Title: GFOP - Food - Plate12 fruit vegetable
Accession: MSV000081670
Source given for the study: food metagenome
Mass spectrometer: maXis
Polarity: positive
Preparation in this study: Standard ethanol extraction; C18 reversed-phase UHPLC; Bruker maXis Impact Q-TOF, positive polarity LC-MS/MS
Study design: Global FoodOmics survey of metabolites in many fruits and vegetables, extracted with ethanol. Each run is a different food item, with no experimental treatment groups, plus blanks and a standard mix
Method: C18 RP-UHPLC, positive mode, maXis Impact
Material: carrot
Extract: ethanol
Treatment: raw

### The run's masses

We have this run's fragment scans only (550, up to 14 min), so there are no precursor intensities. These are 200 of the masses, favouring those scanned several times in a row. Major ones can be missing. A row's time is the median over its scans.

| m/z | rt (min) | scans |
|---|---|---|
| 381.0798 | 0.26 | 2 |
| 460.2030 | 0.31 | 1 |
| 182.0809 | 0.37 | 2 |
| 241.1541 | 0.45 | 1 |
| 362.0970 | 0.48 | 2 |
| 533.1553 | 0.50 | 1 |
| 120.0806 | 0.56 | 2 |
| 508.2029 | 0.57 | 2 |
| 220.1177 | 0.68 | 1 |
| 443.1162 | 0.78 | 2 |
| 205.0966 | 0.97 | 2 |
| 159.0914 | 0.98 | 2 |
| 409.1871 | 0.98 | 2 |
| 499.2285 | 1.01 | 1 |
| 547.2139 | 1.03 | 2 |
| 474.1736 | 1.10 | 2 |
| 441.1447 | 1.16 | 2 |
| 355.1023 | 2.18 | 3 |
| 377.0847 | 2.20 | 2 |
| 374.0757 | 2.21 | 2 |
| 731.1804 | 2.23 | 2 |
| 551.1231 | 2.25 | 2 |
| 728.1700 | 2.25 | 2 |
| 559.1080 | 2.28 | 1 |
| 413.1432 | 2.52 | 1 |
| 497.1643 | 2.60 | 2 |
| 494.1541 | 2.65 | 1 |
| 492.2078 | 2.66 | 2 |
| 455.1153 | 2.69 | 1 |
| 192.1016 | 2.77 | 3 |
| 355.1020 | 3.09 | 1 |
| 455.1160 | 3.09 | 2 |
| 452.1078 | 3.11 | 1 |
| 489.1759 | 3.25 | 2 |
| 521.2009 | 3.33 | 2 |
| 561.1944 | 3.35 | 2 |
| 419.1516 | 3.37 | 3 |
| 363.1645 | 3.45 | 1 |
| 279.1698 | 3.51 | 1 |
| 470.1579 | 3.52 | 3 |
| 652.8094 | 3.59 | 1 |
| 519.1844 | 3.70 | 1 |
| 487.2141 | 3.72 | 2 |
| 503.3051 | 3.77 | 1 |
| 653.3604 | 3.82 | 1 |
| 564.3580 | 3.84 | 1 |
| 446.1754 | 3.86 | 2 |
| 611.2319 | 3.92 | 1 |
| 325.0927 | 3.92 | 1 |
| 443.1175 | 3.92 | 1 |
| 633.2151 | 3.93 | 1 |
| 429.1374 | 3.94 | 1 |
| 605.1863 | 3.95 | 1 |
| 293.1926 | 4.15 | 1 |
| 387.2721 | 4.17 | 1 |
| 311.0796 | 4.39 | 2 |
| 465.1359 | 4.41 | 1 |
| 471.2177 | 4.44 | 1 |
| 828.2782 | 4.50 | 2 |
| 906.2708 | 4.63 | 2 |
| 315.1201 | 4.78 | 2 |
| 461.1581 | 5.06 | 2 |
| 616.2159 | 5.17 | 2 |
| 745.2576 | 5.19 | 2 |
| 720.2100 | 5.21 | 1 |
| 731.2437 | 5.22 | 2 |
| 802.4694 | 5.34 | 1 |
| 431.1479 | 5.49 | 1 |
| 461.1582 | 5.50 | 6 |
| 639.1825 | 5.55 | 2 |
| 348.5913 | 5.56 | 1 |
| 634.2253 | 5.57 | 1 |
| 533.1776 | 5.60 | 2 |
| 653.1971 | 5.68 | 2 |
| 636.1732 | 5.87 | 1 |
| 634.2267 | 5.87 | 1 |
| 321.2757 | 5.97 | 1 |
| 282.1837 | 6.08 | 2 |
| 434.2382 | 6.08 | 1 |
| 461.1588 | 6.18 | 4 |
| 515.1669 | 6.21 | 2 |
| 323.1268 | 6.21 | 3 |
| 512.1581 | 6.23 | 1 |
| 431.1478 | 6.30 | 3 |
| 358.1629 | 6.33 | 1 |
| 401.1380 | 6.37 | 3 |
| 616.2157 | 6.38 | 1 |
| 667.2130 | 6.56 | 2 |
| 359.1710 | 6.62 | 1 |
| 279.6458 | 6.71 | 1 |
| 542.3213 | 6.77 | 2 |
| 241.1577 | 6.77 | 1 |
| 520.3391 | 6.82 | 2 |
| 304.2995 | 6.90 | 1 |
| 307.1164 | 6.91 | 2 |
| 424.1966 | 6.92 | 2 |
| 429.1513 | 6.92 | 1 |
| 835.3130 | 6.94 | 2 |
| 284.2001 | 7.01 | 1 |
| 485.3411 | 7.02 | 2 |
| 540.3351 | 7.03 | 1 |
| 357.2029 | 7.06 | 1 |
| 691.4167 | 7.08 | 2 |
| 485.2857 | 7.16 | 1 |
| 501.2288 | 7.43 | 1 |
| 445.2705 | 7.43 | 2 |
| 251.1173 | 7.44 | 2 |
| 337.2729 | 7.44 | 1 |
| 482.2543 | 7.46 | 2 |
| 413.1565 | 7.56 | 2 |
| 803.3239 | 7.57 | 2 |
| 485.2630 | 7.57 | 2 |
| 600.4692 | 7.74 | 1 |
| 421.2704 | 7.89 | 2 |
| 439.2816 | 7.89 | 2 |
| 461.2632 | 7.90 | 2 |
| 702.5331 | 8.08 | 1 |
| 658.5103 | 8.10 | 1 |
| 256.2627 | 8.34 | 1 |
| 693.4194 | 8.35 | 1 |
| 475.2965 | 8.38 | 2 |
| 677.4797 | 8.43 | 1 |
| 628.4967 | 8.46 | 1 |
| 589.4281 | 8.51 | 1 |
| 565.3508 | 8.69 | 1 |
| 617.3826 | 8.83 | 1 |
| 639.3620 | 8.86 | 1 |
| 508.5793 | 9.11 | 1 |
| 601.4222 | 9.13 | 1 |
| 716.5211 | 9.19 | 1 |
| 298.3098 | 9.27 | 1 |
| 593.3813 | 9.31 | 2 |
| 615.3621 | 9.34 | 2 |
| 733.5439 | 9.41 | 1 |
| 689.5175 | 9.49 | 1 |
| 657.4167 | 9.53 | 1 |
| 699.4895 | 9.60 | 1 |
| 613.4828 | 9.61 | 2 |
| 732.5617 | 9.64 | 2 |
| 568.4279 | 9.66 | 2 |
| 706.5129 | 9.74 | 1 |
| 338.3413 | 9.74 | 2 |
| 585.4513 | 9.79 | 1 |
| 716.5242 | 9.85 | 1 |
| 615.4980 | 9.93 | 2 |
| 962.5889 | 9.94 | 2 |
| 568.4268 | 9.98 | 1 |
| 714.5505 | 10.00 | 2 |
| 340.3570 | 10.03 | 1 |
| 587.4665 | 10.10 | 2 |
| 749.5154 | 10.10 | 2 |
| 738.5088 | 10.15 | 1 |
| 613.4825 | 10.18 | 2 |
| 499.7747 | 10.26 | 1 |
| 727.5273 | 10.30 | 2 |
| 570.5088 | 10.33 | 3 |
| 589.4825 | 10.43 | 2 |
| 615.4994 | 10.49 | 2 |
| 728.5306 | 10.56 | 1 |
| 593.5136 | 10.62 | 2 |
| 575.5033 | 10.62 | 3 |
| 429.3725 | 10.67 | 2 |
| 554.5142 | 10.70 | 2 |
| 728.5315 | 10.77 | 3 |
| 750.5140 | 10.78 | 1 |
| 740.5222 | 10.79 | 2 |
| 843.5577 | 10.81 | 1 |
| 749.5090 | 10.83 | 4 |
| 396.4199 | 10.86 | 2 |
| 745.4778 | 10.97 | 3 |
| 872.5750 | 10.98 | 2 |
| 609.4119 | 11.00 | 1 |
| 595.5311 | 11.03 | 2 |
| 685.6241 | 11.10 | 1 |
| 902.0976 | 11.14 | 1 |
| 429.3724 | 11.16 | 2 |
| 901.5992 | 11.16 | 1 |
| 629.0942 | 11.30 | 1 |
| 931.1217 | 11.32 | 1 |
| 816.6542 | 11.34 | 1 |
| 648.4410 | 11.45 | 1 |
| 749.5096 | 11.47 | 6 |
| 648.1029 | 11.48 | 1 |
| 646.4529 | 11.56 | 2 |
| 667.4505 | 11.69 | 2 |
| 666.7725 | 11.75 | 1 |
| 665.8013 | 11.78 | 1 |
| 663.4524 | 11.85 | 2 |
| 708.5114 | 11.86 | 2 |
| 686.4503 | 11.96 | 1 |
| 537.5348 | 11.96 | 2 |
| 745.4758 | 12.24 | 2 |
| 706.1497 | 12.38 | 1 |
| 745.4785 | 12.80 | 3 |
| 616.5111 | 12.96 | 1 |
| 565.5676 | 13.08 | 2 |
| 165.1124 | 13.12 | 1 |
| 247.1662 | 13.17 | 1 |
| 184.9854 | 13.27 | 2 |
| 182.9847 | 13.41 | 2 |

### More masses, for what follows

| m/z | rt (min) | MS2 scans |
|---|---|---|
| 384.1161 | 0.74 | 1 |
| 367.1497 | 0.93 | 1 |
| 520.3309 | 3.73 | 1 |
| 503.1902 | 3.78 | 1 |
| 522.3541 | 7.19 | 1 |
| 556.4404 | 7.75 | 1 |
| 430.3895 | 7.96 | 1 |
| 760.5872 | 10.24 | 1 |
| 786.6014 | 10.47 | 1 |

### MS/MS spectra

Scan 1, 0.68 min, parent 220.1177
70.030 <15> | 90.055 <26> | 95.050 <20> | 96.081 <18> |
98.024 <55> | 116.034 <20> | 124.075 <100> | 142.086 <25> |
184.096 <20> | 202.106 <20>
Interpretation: pantothenic acid, CC(C)(CO)C(O)C(=O)NCCC(=O)O; C9H17NO5, [M+H]+. No standard was run. Estimated probability 0.92. Likely class: Organooxygen compounds.
Assigned peaks:
- 90.055: C3H8NO2+
- 95.050: C6H7O+
- 96.081: C6H10N+
- 98.024: C4H4NO2+
- 116.034: C4H6NO3+
- 124.075: C7H10NO+
- 142.086: C7H12NO2+ loss of C2H6O3
- 184.096: C9H14NO3+ loss of 2 H2O
- 202.106: C9H16NO4+ loss of H2O
Structure candidates for C9H17NO5 [M+H]+, most likely first:
- pantothenic acid, CC(C)(CO)C(O)C(=O)NCCC(=O)O (0.92)
- something else (0.08)

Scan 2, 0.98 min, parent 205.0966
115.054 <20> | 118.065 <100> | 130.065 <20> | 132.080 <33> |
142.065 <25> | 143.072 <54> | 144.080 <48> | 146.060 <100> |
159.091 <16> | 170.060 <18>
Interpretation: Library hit: Tryptophan; C11H12N2O2; [M+H]+; c12ccccc1c(CC(N)C(=O)O)c[nH]2. Compound class: Organoheterocyclic compounds > Indoles and derivatives.
Assigned peaks:
- 115.054: C9H7+ loss of C2H6N2O2
- 118.065: C8H8N+ loss of C3H5NO2
- 130.065: C9H8N+ indolylmethyl (quinolinium)
- 132.080: C9H10N+ loss of C2H3NO2
- 142.065: C10H8N+ loss of CH5NO2
- 143.072: C10H9N+•
- 144.080: C10H10N+ loss of CH3NO2
- 146.060: C9H8NO+ loss of C2H5NO
- 159.091: C10H11N2+ tryptophan immonium
- 170.060: C11H8NO+ loss of H2O + NH3

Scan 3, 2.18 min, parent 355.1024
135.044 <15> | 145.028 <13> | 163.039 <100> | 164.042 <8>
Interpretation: Neutral formula C16H18O9 ([M+H]+); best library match Chlorogenic Acid, SMILES O=C(C=Cc1ccc(O)c(O)c1)OC1CC(O)(C(=O)O)CC(O)C1O. The isomer Cryptochlorogenic acid (O=C(C=Cc1ccc(O)c(O)c1)OC1C(O)CC(O)(C(=O)O)CC1O) fits about as well. Belongs to Organooxygen compounds.
Assigned peaks:
- 135.044: C8H7O2+
- 145.028: C9H5O2+
- 163.039: C9H7O3+

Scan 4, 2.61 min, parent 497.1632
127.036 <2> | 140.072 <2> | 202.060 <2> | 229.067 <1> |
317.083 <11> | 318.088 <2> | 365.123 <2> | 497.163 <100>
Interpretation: [M+Na]+ of C21H30O12; a weak lead is COc1cc(C=CCO)ccc1OC1OC(COC2OCC(O)(CO)C2O)C(O)C(O)C1O or something close to it. Another ion of the same compound would help confirm this. Estimated probability 0.51.
Assigned peaks:
- 127.036: C4H8NaO3+
- 229.067: C8H14NaO6+
- 317.083: C11H18NaO9+
- 365.123: C18H21O8+
- 497.163: precursor

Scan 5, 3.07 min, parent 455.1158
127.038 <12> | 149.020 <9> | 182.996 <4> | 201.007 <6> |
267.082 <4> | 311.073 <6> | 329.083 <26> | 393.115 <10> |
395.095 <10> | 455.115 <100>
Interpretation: C18H24O12, [M+Na]+: Licoagroside B or an isomer (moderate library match). Cc1occc(=O)c1OC1OC(COC(=O)CC(C)(O)CC(=O)O)C(O)C(O)C1O. Compound class: Saccharolipids.
Assigned peaks:
- 127.038: C6H7O3+
- 149.020: C6H6NaO3+
- 267.082: C11H16NaO6+
- 311.073: C12H16NaO8+
- 329.083: C12H18NaO9+
- 393.115: C17H22NaO9+ loss of CH2O3
- 395.095: C16H20NaO10+ loss of C2H4O2
- 455.115: precursor

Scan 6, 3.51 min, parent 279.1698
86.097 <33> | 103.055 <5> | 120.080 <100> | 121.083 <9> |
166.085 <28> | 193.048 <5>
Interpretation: [M+H]+ of C15H22N2O3; a weak lead is H-Phe-Leu-OH, CC(C)CC(NC(=O)C(N)Cc1ccccc1)C(=O)O or something close to it. Estimated probability 0.54. Likely class: Carboxylic acids and derivatives.
Assigned peaks:
- 86.097: C5H12N+
- 103.055: C8H7+
- 120.080: C8H10N+
- 166.085: C9H12NO2+

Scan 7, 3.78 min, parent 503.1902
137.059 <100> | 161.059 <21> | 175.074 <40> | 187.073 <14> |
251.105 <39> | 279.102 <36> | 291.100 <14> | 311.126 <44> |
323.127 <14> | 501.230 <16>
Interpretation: Putatively Dehydrodiconiferyl alcohol 4-O-beta-D-glucopyranoside (C26H32O11, [M+H-H2O]+): COc1cc(C2Oc3c(OC)cc(C=CCO)cc3C2CO)ccc1OC1OC(CO)C(O)C(O)C1O Regioisomers cannot be ruled out by MS2. (Phenylpropanoids and polyketides > 2-arylbenzofuran flavonoids).
Assigned peaks:
- 137.059: C8H9O2+
- 161.059: C10H9O2+
- 175.074: C11H11O2+
- 251.105: C17H15O2+
- 279.102: C18H15O3+
- 291.100: C19H15O3+
- 311.126: C19H19O4+
- 323.127: C20H19O4+

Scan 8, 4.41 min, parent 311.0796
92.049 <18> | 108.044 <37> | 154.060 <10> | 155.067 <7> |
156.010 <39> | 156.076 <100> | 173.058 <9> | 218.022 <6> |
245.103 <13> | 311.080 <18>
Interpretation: Sulfadimethoxine, C12H14N4O4S, [M+H]+, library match (level 2). SMILES COc1cc(NS(=O)(=O)c2ccc(N)cc2)nc(OC)n1 Ambiguous: Sulfadoxine (COc1ncnc(NS(=O)(=O)c2ccc(N)cc2)c1OC) fits too. Class: Benzenoids / Benzene and substituted derivatives.
Assigned peaks:
- 92.049: C6H6N+
- 108.044: C6H6NO+
- 154.060: C6H8N3O2+
- 156.010: C6H6NO2S+
- 156.076: C6H10N3O2+
- 218.022: C6H8N3O4S+ loss of C6H7N
- 245.103: C12H13N4O2+ loss of H2O2S
- 311.080: precursor

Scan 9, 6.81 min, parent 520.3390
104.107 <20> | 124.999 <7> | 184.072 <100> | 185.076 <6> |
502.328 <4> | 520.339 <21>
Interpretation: Fragments are those of a lysophosphatidylcholine. Mass fits LPC 18:2, C26H50NO7P, as [M+H]+.
Assigned peaks:
- 104.107: C5H14NO+
- 124.999: C2H6O4P+
- 184.072: C5H15NO4P+
- 502.328: C26H49NO6P+ loss of H2O
- 520.339: precursor

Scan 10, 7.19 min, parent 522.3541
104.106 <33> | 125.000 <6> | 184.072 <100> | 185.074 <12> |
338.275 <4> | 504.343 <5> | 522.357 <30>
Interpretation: Fragments are those of a lysophosphatidylcholine. Mass fits LPC 18:1, C26H52NO7P, as [M+H]+.
Assigned peaks:
- 104.106: C5H14NO+
- 125.000: C2H6O4P+
- 184.072: C5H15NO4P+
- 504.343: C26H51NO6P+ loss of H2O
- 522.357: precursor

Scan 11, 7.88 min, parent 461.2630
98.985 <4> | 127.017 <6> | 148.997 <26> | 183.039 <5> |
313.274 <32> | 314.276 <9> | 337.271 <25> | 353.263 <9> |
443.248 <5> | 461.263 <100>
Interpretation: [M+Na]+ of C21H43O7P; a weak lead is CCCCCCCCCCCCCCCC(=O)OCC(O)COP(=O)(O)OCC or something close to it. Estimated probability 0.66. Likely class: Glycerophospholipids.
Assigned peaks:
- 148.997: C2H7NaO4P+
- 313.274: C19H37O3+
- 337.271: C19H38NaO3+
- 461.263: precursor

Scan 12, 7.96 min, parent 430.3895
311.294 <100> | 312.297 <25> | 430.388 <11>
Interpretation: [M]+ of C25H52NO4; a weak lead is bis(2-hydroxyethyl)-methyl-(2-octadecanoyloxyethyl)azanium, CCCCCCCCCCCCCCCCCC(=O)OCC[N+](C)(CCO)CCO or something close to it. Estimated probability 0.62.
Assigned peaks:
- 311.294: C20H39O2+
- 430.388: precursor

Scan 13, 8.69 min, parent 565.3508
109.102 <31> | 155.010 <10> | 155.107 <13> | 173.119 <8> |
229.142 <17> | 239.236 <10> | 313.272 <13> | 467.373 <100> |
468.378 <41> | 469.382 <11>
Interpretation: Likely the lipid PA 25:1;O (C28H53O9P, [M+H]+). Estimated probability 0.78.
Assigned peaks:
- 109.102: C8H13+
- 155.010: C3H8O5P+
- 229.142: C12H21O4+
- 239.236: C16H31O+
- 313.272: C19H37O3+
- 467.373: C28H51O5+ loss of H3PO4

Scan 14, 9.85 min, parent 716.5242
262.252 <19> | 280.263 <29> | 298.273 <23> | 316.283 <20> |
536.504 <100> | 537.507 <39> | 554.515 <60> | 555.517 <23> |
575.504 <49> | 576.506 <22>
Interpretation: Fragments are those of a phosphatidylethanolamine. Mass fits PE 34:2, C39H74NO8P, as [M+H]+.
Assigned peaks:
- 262.252: C18H32N+
- 280.263: C18H34NO+
- 298.273: C18H36NO2+
- 316.283: C18H38NO3+
- 536.504: C34H66NO3+
- 575.504: C37H67O4+

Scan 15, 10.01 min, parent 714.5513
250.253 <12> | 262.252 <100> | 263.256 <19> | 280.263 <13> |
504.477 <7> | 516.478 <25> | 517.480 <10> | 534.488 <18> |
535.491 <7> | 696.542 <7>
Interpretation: Tentatively the lipid HexCer 34:2;O3 (C40H75NO9, [M+H]+). Estimated probability 0.53.
Assigned peaks:
- 250.253: C17H32N+
- 262.252: C18H32N+
- 280.263: C18H34NO+
- 504.477: C33H62NO2+
- 516.478: C34H62NO2+
- 534.488: C34H64NO3+

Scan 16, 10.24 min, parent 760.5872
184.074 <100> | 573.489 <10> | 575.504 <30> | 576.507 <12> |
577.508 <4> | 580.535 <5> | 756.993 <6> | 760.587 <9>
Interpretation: Fragments are those of a phosphatidylcholine. Mass fits PC 34:1, C42H82NO8P, as [M+H]+.
Assigned peaks:
- 184.074: C5H15NO4P+
- 760.587: precursor

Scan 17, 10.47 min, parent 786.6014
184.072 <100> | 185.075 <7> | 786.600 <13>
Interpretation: phosphatidylcholine; PC 36:2; C44H84NO8P; [M+H]+.
Assigned peaks:
- 184.072: C5H15NO4P+
- 786.600: precursor

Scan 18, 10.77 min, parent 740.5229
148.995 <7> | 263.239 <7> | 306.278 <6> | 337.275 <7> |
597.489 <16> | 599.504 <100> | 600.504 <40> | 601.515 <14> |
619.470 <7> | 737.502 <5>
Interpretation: PE 36:4, C41H74NO8P, [M+H]+; phosphatidylethanolamine by its class-specific fragments.
Assigned peaks:
- 306.278: C20H36NO+
- 599.504: C39H67O4+
- 601.515: C39H69O4+

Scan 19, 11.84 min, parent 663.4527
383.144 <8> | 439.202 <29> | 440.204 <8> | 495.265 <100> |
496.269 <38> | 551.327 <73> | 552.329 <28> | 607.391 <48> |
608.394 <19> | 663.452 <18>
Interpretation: Putatively Tris(2,4-di-tert-butylphenyl)phosphate (C42H63O4P, [M+H]+): CC(C)(C)c1ccc(OP(=O)(Oc2ccc(C(C)(C)C)cc2C(C)(C)C)Oc2ccc(C(C)(C)C)cc2C(C)(C)C)c(C(C)(C)C)c1. Class: Organic acids and derivatives > Organic phosphoric acids and derivatives.
Assigned peaks:
- 439.202: C26H32O4P+
- 495.265: C30H40O4P+
- 551.327: C34H48O4P+
- 607.391: C38H56O4P+ loss of C4H8
- 663.452: precursor

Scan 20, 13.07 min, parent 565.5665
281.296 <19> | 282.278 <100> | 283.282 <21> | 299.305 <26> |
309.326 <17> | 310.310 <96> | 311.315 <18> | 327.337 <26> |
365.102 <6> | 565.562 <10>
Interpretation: [M+H]+ of C36H72N2O2; a weak lead is N-[2-(hexadecanoylamino)ethyl]octadecanamide, CCCCCCCCCCCCCCCCCC(=O)NCCNC(=O)CCCCCCCCCCCCCCC or something close to it. Estimated probability 0.58. Likely class: Fatty Acyls.
Assigned peaks:
- 282.278: C18H36NO+
- 299.305: C18H39N2O+
- 309.326: C20H41N2+
- 310.310: C20H40NO+
- 327.337: C20H43N2O+
- 565.562: precursor

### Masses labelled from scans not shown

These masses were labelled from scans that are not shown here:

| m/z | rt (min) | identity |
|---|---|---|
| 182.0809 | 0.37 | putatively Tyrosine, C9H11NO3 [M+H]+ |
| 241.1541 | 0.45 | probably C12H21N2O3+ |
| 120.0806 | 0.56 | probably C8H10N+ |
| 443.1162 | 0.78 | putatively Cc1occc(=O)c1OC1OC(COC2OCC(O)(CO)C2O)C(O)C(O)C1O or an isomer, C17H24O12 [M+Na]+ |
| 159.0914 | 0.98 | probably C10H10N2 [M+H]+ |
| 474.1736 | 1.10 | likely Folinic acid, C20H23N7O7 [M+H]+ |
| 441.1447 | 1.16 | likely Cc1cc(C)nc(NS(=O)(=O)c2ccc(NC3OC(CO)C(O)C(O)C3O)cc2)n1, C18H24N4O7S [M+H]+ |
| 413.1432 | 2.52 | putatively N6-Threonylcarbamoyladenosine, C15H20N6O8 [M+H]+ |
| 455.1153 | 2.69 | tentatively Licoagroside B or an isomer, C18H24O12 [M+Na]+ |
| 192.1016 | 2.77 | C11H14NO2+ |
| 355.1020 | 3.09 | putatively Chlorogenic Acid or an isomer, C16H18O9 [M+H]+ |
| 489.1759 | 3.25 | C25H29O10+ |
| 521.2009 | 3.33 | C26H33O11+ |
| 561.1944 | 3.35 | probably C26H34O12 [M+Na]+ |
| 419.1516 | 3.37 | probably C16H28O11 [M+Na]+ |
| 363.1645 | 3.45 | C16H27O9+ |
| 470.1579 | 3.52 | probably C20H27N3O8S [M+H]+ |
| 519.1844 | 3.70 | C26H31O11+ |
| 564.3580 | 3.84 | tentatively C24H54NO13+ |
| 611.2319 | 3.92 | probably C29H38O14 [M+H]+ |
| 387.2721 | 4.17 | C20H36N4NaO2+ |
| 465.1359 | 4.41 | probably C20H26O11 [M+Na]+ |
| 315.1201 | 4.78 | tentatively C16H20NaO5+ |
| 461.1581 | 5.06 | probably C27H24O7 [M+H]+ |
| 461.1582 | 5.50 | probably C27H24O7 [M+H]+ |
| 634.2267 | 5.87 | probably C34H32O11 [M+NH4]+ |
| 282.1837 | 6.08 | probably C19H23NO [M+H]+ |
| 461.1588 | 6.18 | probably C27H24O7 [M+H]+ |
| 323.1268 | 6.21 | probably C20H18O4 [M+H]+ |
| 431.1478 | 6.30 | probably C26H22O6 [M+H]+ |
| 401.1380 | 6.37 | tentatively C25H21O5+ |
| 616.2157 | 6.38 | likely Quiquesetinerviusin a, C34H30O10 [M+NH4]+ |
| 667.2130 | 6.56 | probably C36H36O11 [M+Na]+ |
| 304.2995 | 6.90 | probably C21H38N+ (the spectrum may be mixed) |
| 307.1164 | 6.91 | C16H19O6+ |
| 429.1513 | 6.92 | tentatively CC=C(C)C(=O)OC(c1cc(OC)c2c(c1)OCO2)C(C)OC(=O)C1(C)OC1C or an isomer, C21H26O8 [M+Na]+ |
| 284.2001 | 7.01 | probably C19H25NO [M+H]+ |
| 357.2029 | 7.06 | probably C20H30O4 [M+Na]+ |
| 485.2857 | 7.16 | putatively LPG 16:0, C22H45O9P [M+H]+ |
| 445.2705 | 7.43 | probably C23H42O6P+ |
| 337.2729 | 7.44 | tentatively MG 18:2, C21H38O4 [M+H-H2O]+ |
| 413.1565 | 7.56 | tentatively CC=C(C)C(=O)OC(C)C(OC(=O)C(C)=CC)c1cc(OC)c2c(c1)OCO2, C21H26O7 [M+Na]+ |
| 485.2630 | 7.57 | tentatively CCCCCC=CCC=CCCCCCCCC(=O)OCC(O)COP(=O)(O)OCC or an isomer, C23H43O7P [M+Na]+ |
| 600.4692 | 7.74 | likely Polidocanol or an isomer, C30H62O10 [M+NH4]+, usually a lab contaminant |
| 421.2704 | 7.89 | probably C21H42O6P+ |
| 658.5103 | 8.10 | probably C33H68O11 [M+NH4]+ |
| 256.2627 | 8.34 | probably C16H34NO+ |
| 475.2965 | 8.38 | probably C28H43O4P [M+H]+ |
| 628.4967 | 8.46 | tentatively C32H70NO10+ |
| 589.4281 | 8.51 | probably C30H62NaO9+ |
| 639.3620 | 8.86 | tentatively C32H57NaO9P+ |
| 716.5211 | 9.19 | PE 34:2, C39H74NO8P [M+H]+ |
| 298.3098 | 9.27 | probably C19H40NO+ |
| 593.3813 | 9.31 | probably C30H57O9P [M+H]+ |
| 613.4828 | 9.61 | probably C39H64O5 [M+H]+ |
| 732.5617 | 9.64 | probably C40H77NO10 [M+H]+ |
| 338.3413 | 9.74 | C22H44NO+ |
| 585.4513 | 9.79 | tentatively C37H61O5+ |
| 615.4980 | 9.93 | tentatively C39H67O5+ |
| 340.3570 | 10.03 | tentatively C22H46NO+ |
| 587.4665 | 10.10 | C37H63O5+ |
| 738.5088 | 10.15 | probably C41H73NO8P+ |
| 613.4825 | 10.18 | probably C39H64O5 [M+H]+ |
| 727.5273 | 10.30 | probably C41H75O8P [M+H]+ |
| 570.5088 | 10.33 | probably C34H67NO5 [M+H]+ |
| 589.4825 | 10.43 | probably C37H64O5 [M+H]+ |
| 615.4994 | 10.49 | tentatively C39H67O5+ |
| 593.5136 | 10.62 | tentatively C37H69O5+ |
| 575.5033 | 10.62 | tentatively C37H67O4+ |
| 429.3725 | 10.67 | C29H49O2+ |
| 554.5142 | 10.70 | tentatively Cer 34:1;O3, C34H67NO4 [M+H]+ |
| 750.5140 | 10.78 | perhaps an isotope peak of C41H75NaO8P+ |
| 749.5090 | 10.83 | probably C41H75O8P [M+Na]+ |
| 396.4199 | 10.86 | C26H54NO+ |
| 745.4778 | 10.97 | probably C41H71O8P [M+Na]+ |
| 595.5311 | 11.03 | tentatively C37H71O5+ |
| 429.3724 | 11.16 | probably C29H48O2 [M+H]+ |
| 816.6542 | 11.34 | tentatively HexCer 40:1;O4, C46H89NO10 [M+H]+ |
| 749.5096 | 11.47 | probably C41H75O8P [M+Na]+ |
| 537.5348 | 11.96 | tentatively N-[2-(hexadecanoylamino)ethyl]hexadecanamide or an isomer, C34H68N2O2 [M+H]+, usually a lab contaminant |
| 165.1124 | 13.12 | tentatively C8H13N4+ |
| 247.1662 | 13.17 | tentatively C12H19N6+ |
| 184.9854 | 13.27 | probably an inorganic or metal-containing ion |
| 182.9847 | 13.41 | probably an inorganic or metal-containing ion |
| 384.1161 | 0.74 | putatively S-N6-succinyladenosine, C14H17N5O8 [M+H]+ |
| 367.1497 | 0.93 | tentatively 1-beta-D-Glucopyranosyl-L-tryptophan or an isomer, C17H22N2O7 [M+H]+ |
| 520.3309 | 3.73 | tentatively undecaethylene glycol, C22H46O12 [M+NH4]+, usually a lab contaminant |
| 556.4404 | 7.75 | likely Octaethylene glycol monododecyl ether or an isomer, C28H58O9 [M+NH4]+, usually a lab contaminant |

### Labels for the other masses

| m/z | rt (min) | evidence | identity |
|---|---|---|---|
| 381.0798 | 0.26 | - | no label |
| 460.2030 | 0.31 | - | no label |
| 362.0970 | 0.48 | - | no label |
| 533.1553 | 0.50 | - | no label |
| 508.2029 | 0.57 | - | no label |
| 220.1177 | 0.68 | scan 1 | pantothenic acid, C9H17NO5 [M+H]+ |
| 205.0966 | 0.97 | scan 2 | putatively Tryptophan, C11H12N2O2 [M+H]+ |
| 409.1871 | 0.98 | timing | probably [2M+H]+ of the molecule that gives 205.0966 (putatively Tryptophan) |
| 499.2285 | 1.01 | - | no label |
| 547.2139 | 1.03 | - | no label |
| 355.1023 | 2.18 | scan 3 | putatively Chlorogenic Acid or an isomer, C16H18O9 [M+H]+ |
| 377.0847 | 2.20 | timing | probably [M+Na]+ of the molecule that gives 355.1023 (putatively Chlorogenic Acid or an isomer) |
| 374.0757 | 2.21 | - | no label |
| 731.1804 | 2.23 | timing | probably [2M+Na]+ of the molecule that gives 355.1023 (putatively Chlorogenic Acid or an isomer) |
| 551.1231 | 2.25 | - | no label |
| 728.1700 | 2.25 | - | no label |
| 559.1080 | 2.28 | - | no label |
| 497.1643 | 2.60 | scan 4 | tentatively COc1cc(C=CCO)ccc1OC1OC(COC2OCC(O)(CO)C2O)C(O)C(O)C1O or an isomer, C21H30O12 [M+Na]+ |
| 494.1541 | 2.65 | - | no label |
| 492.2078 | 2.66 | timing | probably [M+NH4]+ of the molecule that gives 497.1643 (C21H30O12) |
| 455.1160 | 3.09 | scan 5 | tentatively Licoagroside B or an isomer, C18H24O12 [M+Na]+ |
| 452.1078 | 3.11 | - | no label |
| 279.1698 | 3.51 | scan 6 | tentatively H-Phe-Leu-OH or an isomer, C15H22N2O3 [M+H]+ |
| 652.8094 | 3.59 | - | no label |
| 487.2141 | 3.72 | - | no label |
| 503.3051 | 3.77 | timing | probably [M+H]+ of the molecule that gives 520.3309 (tentatively undecaethylene glycol), usually a lab contaminant |
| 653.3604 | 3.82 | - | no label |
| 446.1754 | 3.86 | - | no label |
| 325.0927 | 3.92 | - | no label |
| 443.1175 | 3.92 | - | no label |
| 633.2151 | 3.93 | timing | probably [M+Na]+ of the molecule that gives 611.2319 (C29H38O14) |
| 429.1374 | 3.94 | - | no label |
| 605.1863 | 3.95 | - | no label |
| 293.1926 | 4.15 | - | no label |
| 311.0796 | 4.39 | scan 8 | putatively Sulfadimethoxine or an isomer, C12H14N4O4S [M+H]+, often an added standard |
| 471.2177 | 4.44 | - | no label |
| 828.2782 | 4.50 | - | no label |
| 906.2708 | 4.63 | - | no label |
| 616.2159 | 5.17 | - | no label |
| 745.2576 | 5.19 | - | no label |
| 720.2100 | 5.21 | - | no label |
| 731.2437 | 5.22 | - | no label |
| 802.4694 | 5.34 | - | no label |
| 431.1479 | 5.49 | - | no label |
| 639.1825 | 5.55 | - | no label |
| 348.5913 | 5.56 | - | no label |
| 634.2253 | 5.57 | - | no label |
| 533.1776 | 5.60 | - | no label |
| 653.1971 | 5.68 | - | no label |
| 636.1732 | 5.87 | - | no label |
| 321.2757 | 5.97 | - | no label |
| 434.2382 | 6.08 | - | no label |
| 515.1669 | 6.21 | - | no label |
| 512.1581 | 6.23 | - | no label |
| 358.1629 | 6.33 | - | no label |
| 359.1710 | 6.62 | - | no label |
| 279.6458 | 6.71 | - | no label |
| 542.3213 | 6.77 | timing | probably [M+Na]+ of the molecule that gives 520.3391 (LPC 18:2) |
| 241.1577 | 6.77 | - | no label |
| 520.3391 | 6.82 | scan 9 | LPC 18:2, C26H50NO7P [M+H]+ |
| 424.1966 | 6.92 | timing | probably [M+NH4]+ of the molecule that gives 429.1513 (C21H26O8) |
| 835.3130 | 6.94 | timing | probably [2M+Na]+ of the molecule that gives 429.1513 (C21H26O8) |
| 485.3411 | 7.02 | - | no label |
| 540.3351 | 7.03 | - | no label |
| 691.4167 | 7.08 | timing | probably [2M+Na]+ of the molecule that gives 357.2029 (C20H30O4) |
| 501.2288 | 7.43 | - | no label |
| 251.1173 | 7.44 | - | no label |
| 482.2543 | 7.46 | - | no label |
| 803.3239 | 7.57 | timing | probably [2M+Na]+ of the molecule that gives 413.1565 (C21H26O7) |
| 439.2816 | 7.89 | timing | probably [M+H]+ of the molecule that gives 461.2632 (tentatively CCCCCCCCCCCCCCCC(=O)OCC(O)COP(=O)(O)OCC or an isomer) |
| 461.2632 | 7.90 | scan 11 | tentatively CCCCCCCCCCCCCCCC(=O)OCC(O)COP(=O)(O)OCC or an isomer, C21H43O7P [M+Na]+ |
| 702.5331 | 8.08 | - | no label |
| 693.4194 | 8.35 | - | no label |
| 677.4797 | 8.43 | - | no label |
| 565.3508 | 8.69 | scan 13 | likely PA 25:1;O, C28H53O9P [M+H]+ |
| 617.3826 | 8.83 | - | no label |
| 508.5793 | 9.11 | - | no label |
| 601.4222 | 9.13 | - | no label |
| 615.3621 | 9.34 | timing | probably [M+Na]+ of the molecule that gives 593.3813 (C30H57O9P) |
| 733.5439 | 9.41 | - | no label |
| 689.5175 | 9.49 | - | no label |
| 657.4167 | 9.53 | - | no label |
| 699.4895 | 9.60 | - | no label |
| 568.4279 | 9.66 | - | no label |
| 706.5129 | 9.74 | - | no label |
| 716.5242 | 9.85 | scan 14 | PE 34:2, C39H74NO8P [M+H]+ |
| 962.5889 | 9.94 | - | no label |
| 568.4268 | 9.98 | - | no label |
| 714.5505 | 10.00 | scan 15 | tentatively HexCer 34:2;O3, C40H75NO9 [M+H]+ |
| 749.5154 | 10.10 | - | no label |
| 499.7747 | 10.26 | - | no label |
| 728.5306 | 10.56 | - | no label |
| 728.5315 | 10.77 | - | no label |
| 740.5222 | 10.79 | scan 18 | PE 36:4, C41H74NO8P [M+H]+ |
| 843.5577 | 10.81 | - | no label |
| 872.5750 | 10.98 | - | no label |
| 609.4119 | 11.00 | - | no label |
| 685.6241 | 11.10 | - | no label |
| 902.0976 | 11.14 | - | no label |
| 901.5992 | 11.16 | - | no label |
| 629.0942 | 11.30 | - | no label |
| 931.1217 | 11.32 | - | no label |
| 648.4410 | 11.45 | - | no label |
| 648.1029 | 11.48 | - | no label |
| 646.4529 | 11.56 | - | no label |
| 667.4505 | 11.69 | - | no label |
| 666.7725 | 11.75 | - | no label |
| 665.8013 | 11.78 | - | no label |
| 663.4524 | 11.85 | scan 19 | putatively Tris(2,4-di-tert-butylphenyl)phosphate, C42H63O4P [M+H]+, usually a lab contaminant |
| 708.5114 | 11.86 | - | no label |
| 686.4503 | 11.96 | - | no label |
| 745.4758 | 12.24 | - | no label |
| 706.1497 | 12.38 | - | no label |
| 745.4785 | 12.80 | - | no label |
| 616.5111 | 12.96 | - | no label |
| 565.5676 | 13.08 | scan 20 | tentatively N-[2-(hexadecanoylamino)ethyl]octadecanamide or an isomer, C36H72N2O2 [M+H]+, usually a lab contaminant |
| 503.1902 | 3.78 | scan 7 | putatively Dehydrodiconiferyl alcohol 4-O-beta-D-glucopyranoside or an isomer, C26H32O11 [M+H-H2O]+ |
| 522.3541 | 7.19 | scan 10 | LPC 18:1, C26H52NO7P [M+H]+ |
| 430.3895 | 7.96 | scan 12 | tentatively bis(2-hydroxyethyl)-methyl-(2-octadecanoyloxyethyl)azanium or an isomer, C25H52NO4 [M]+, usually a lab contaminant |
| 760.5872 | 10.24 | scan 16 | PC 34:1, C42H82NO8P [M+H]+ |
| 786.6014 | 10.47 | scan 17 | PC 36:2, C44H84NO8P [M+H]+ |

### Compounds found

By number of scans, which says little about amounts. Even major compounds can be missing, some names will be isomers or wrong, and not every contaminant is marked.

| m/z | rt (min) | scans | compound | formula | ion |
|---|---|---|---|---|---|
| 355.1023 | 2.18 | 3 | putatively Chlorogenic Acid or an isomer | C16H18O9 | [M+H]+ |
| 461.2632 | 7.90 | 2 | tentatively CCCCCCCCCCCCCCCC(=O)OCC(O)COP(=O)(O)OCC or an isomer | C21H43O7P | [M+Na]+ |
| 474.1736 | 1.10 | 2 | likely Folinic acid | C20H23N7O7 | [M+H]+ |
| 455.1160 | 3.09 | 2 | tentatively Licoagroside B or an isomer | C18H24O12 | [M+Na]+ |
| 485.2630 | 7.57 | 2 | tentatively CCCCCC=CCC=CCCCCCCCC(=O)OCC(O)COP(=O)(O)OCC or an isomer | C23H43O7P | [M+Na]+ |
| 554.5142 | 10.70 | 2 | tentatively Cer 34:1;O3 | C34H67NO4 | [M+H]+ |
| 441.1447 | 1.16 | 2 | likely Cc1cc(C)nc(NS(=O)(=O)c2ccc(NC3OC(CO)C(O)C(O)C3O)cc2)n1 | C18H24N4O7S | [M+H]+ |
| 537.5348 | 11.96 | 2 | tentatively N-[2-(hexadecanoylamino)ethyl]hexadecanamide or an isomer, usually a lab contaminant | C34H68N2O2 | [M+H]+ |
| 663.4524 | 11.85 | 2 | putatively Tris(2,4-di-tert-butylphenyl)phosphate, usually a lab contaminant | C42H63O4P | [M+H]+ |
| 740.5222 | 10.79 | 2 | PE 36:4 | C41H74NO8P | [M+H]+ |
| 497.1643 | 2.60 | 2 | tentatively COc1cc(C=CCO)ccc1OC1OC(COC2OCC(O)(CO)C2O)C(O)C(O)C1O or an isomer | C21H30O12 | [M+Na]+ |
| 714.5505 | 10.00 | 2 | tentatively HexCer 34:2;O3 | C40H75NO9 | [M+H]+ |
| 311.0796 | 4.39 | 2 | putatively Sulfadimethoxine or an isomer, often an added standard | C12H14N4O4S | [M+H]+ |
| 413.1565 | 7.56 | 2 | tentatively CC=C(C)C(=O)OC(C)C(OC(=O)C(C)=CC)c1cc(OC)c2c(c1)OCO2 | C21H26O7 | [M+Na]+ |
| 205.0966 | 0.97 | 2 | putatively Tryptophan | C11H12N2O2 | [M+H]+ |
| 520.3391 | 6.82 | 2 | LPC 18:2 | C26H50NO7P | [M+H]+ |
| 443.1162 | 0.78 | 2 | putatively Cc1occc(=O)c1OC1OC(COC2OCC(O)(CO)C2O)C(O)C(O)C1O or an isomer | C17H24O12 | [M+Na]+ |
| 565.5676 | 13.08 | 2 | tentatively N-[2-(hexadecanoylamino)ethyl]octadecanamide or an isomer, usually a lab contaminant | C36H72N2O2 | [M+H]+ |
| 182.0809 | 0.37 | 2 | putatively Tyrosine | C9H11NO3 | [M+H]+ |
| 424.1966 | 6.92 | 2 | tentatively CC=C(C)C(=O)OC(c1cc(OC)c2c(c1)OCO2)C(C)OC(=O)C1(C)OC1C or an isomer | C21H26O8 | probably [M+NH4]+ |
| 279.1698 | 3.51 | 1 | tentatively H-Phe-Leu-OH or an isomer | C15H22N2O3 | [M+H]+ |
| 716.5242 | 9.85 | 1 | PE 34:2 | C39H74NO8P | [M+H]+ |
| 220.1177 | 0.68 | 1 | pantothenic acid | C9H17NO5 | [M+H]+ |
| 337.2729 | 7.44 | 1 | tentatively MG 18:2 | C21H38O4 | [M+H-H2O]+ |
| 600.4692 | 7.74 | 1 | likely Polidocanol or an isomer, usually a lab contaminant | C30H62O10 | [M+NH4]+ |
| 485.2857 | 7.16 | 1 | putatively LPG 16:0 | C22H45O9P | [M+H]+ |
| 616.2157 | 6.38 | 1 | likely Quiquesetinerviusin a | C34H30O10 | [M+NH4]+ |
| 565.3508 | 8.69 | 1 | likely PA 25:1;O | C28H53O9P | [M+H]+ |
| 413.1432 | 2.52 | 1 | putatively N6-Threonylcarbamoyladenosine | C15H20N6O8 | [M+H]+ |
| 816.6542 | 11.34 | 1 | tentatively HexCer 40:1;O4 | C46H89NO10 | [M+H]+ |
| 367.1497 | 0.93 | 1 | tentatively 1-beta-D-Glucopyranosyl-L-tryptophan or an isomer | C17H22N2O7 | [M+H]+ |
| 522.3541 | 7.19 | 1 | LPC 18:1 | C26H52NO7P | [M+H]+ |
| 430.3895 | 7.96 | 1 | tentatively bis(2-hydroxyethyl)-methyl-(2-octadecanoyloxyethyl)azanium or an isomer, usually a lab contaminant | C25H52NO4 | [M]+ |
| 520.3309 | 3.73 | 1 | tentatively undecaethylene glycol, usually a lab contaminant | C22H46O12 | [M+NH4]+ |
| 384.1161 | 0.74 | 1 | putatively S-N6-succinyladenosine | C14H17N5O8 | [M+H]+ |
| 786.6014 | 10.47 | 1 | PC 36:2 | C44H84NO8P | [M+H]+ |
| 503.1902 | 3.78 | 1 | putatively Dehydrodiconiferyl alcohol 4-O-beta-D-glucopyranoside or an isomer | C26H32O11 | [M+H-H2O]+ |
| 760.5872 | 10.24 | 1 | PC 34:1 | C42H82NO8P | [M+H]+ |
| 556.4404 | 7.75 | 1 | likely Octaethylene glycol monododecyl ether or an isomer, usually a lab contaminant | C28H58O9 | [M+NH4]+ |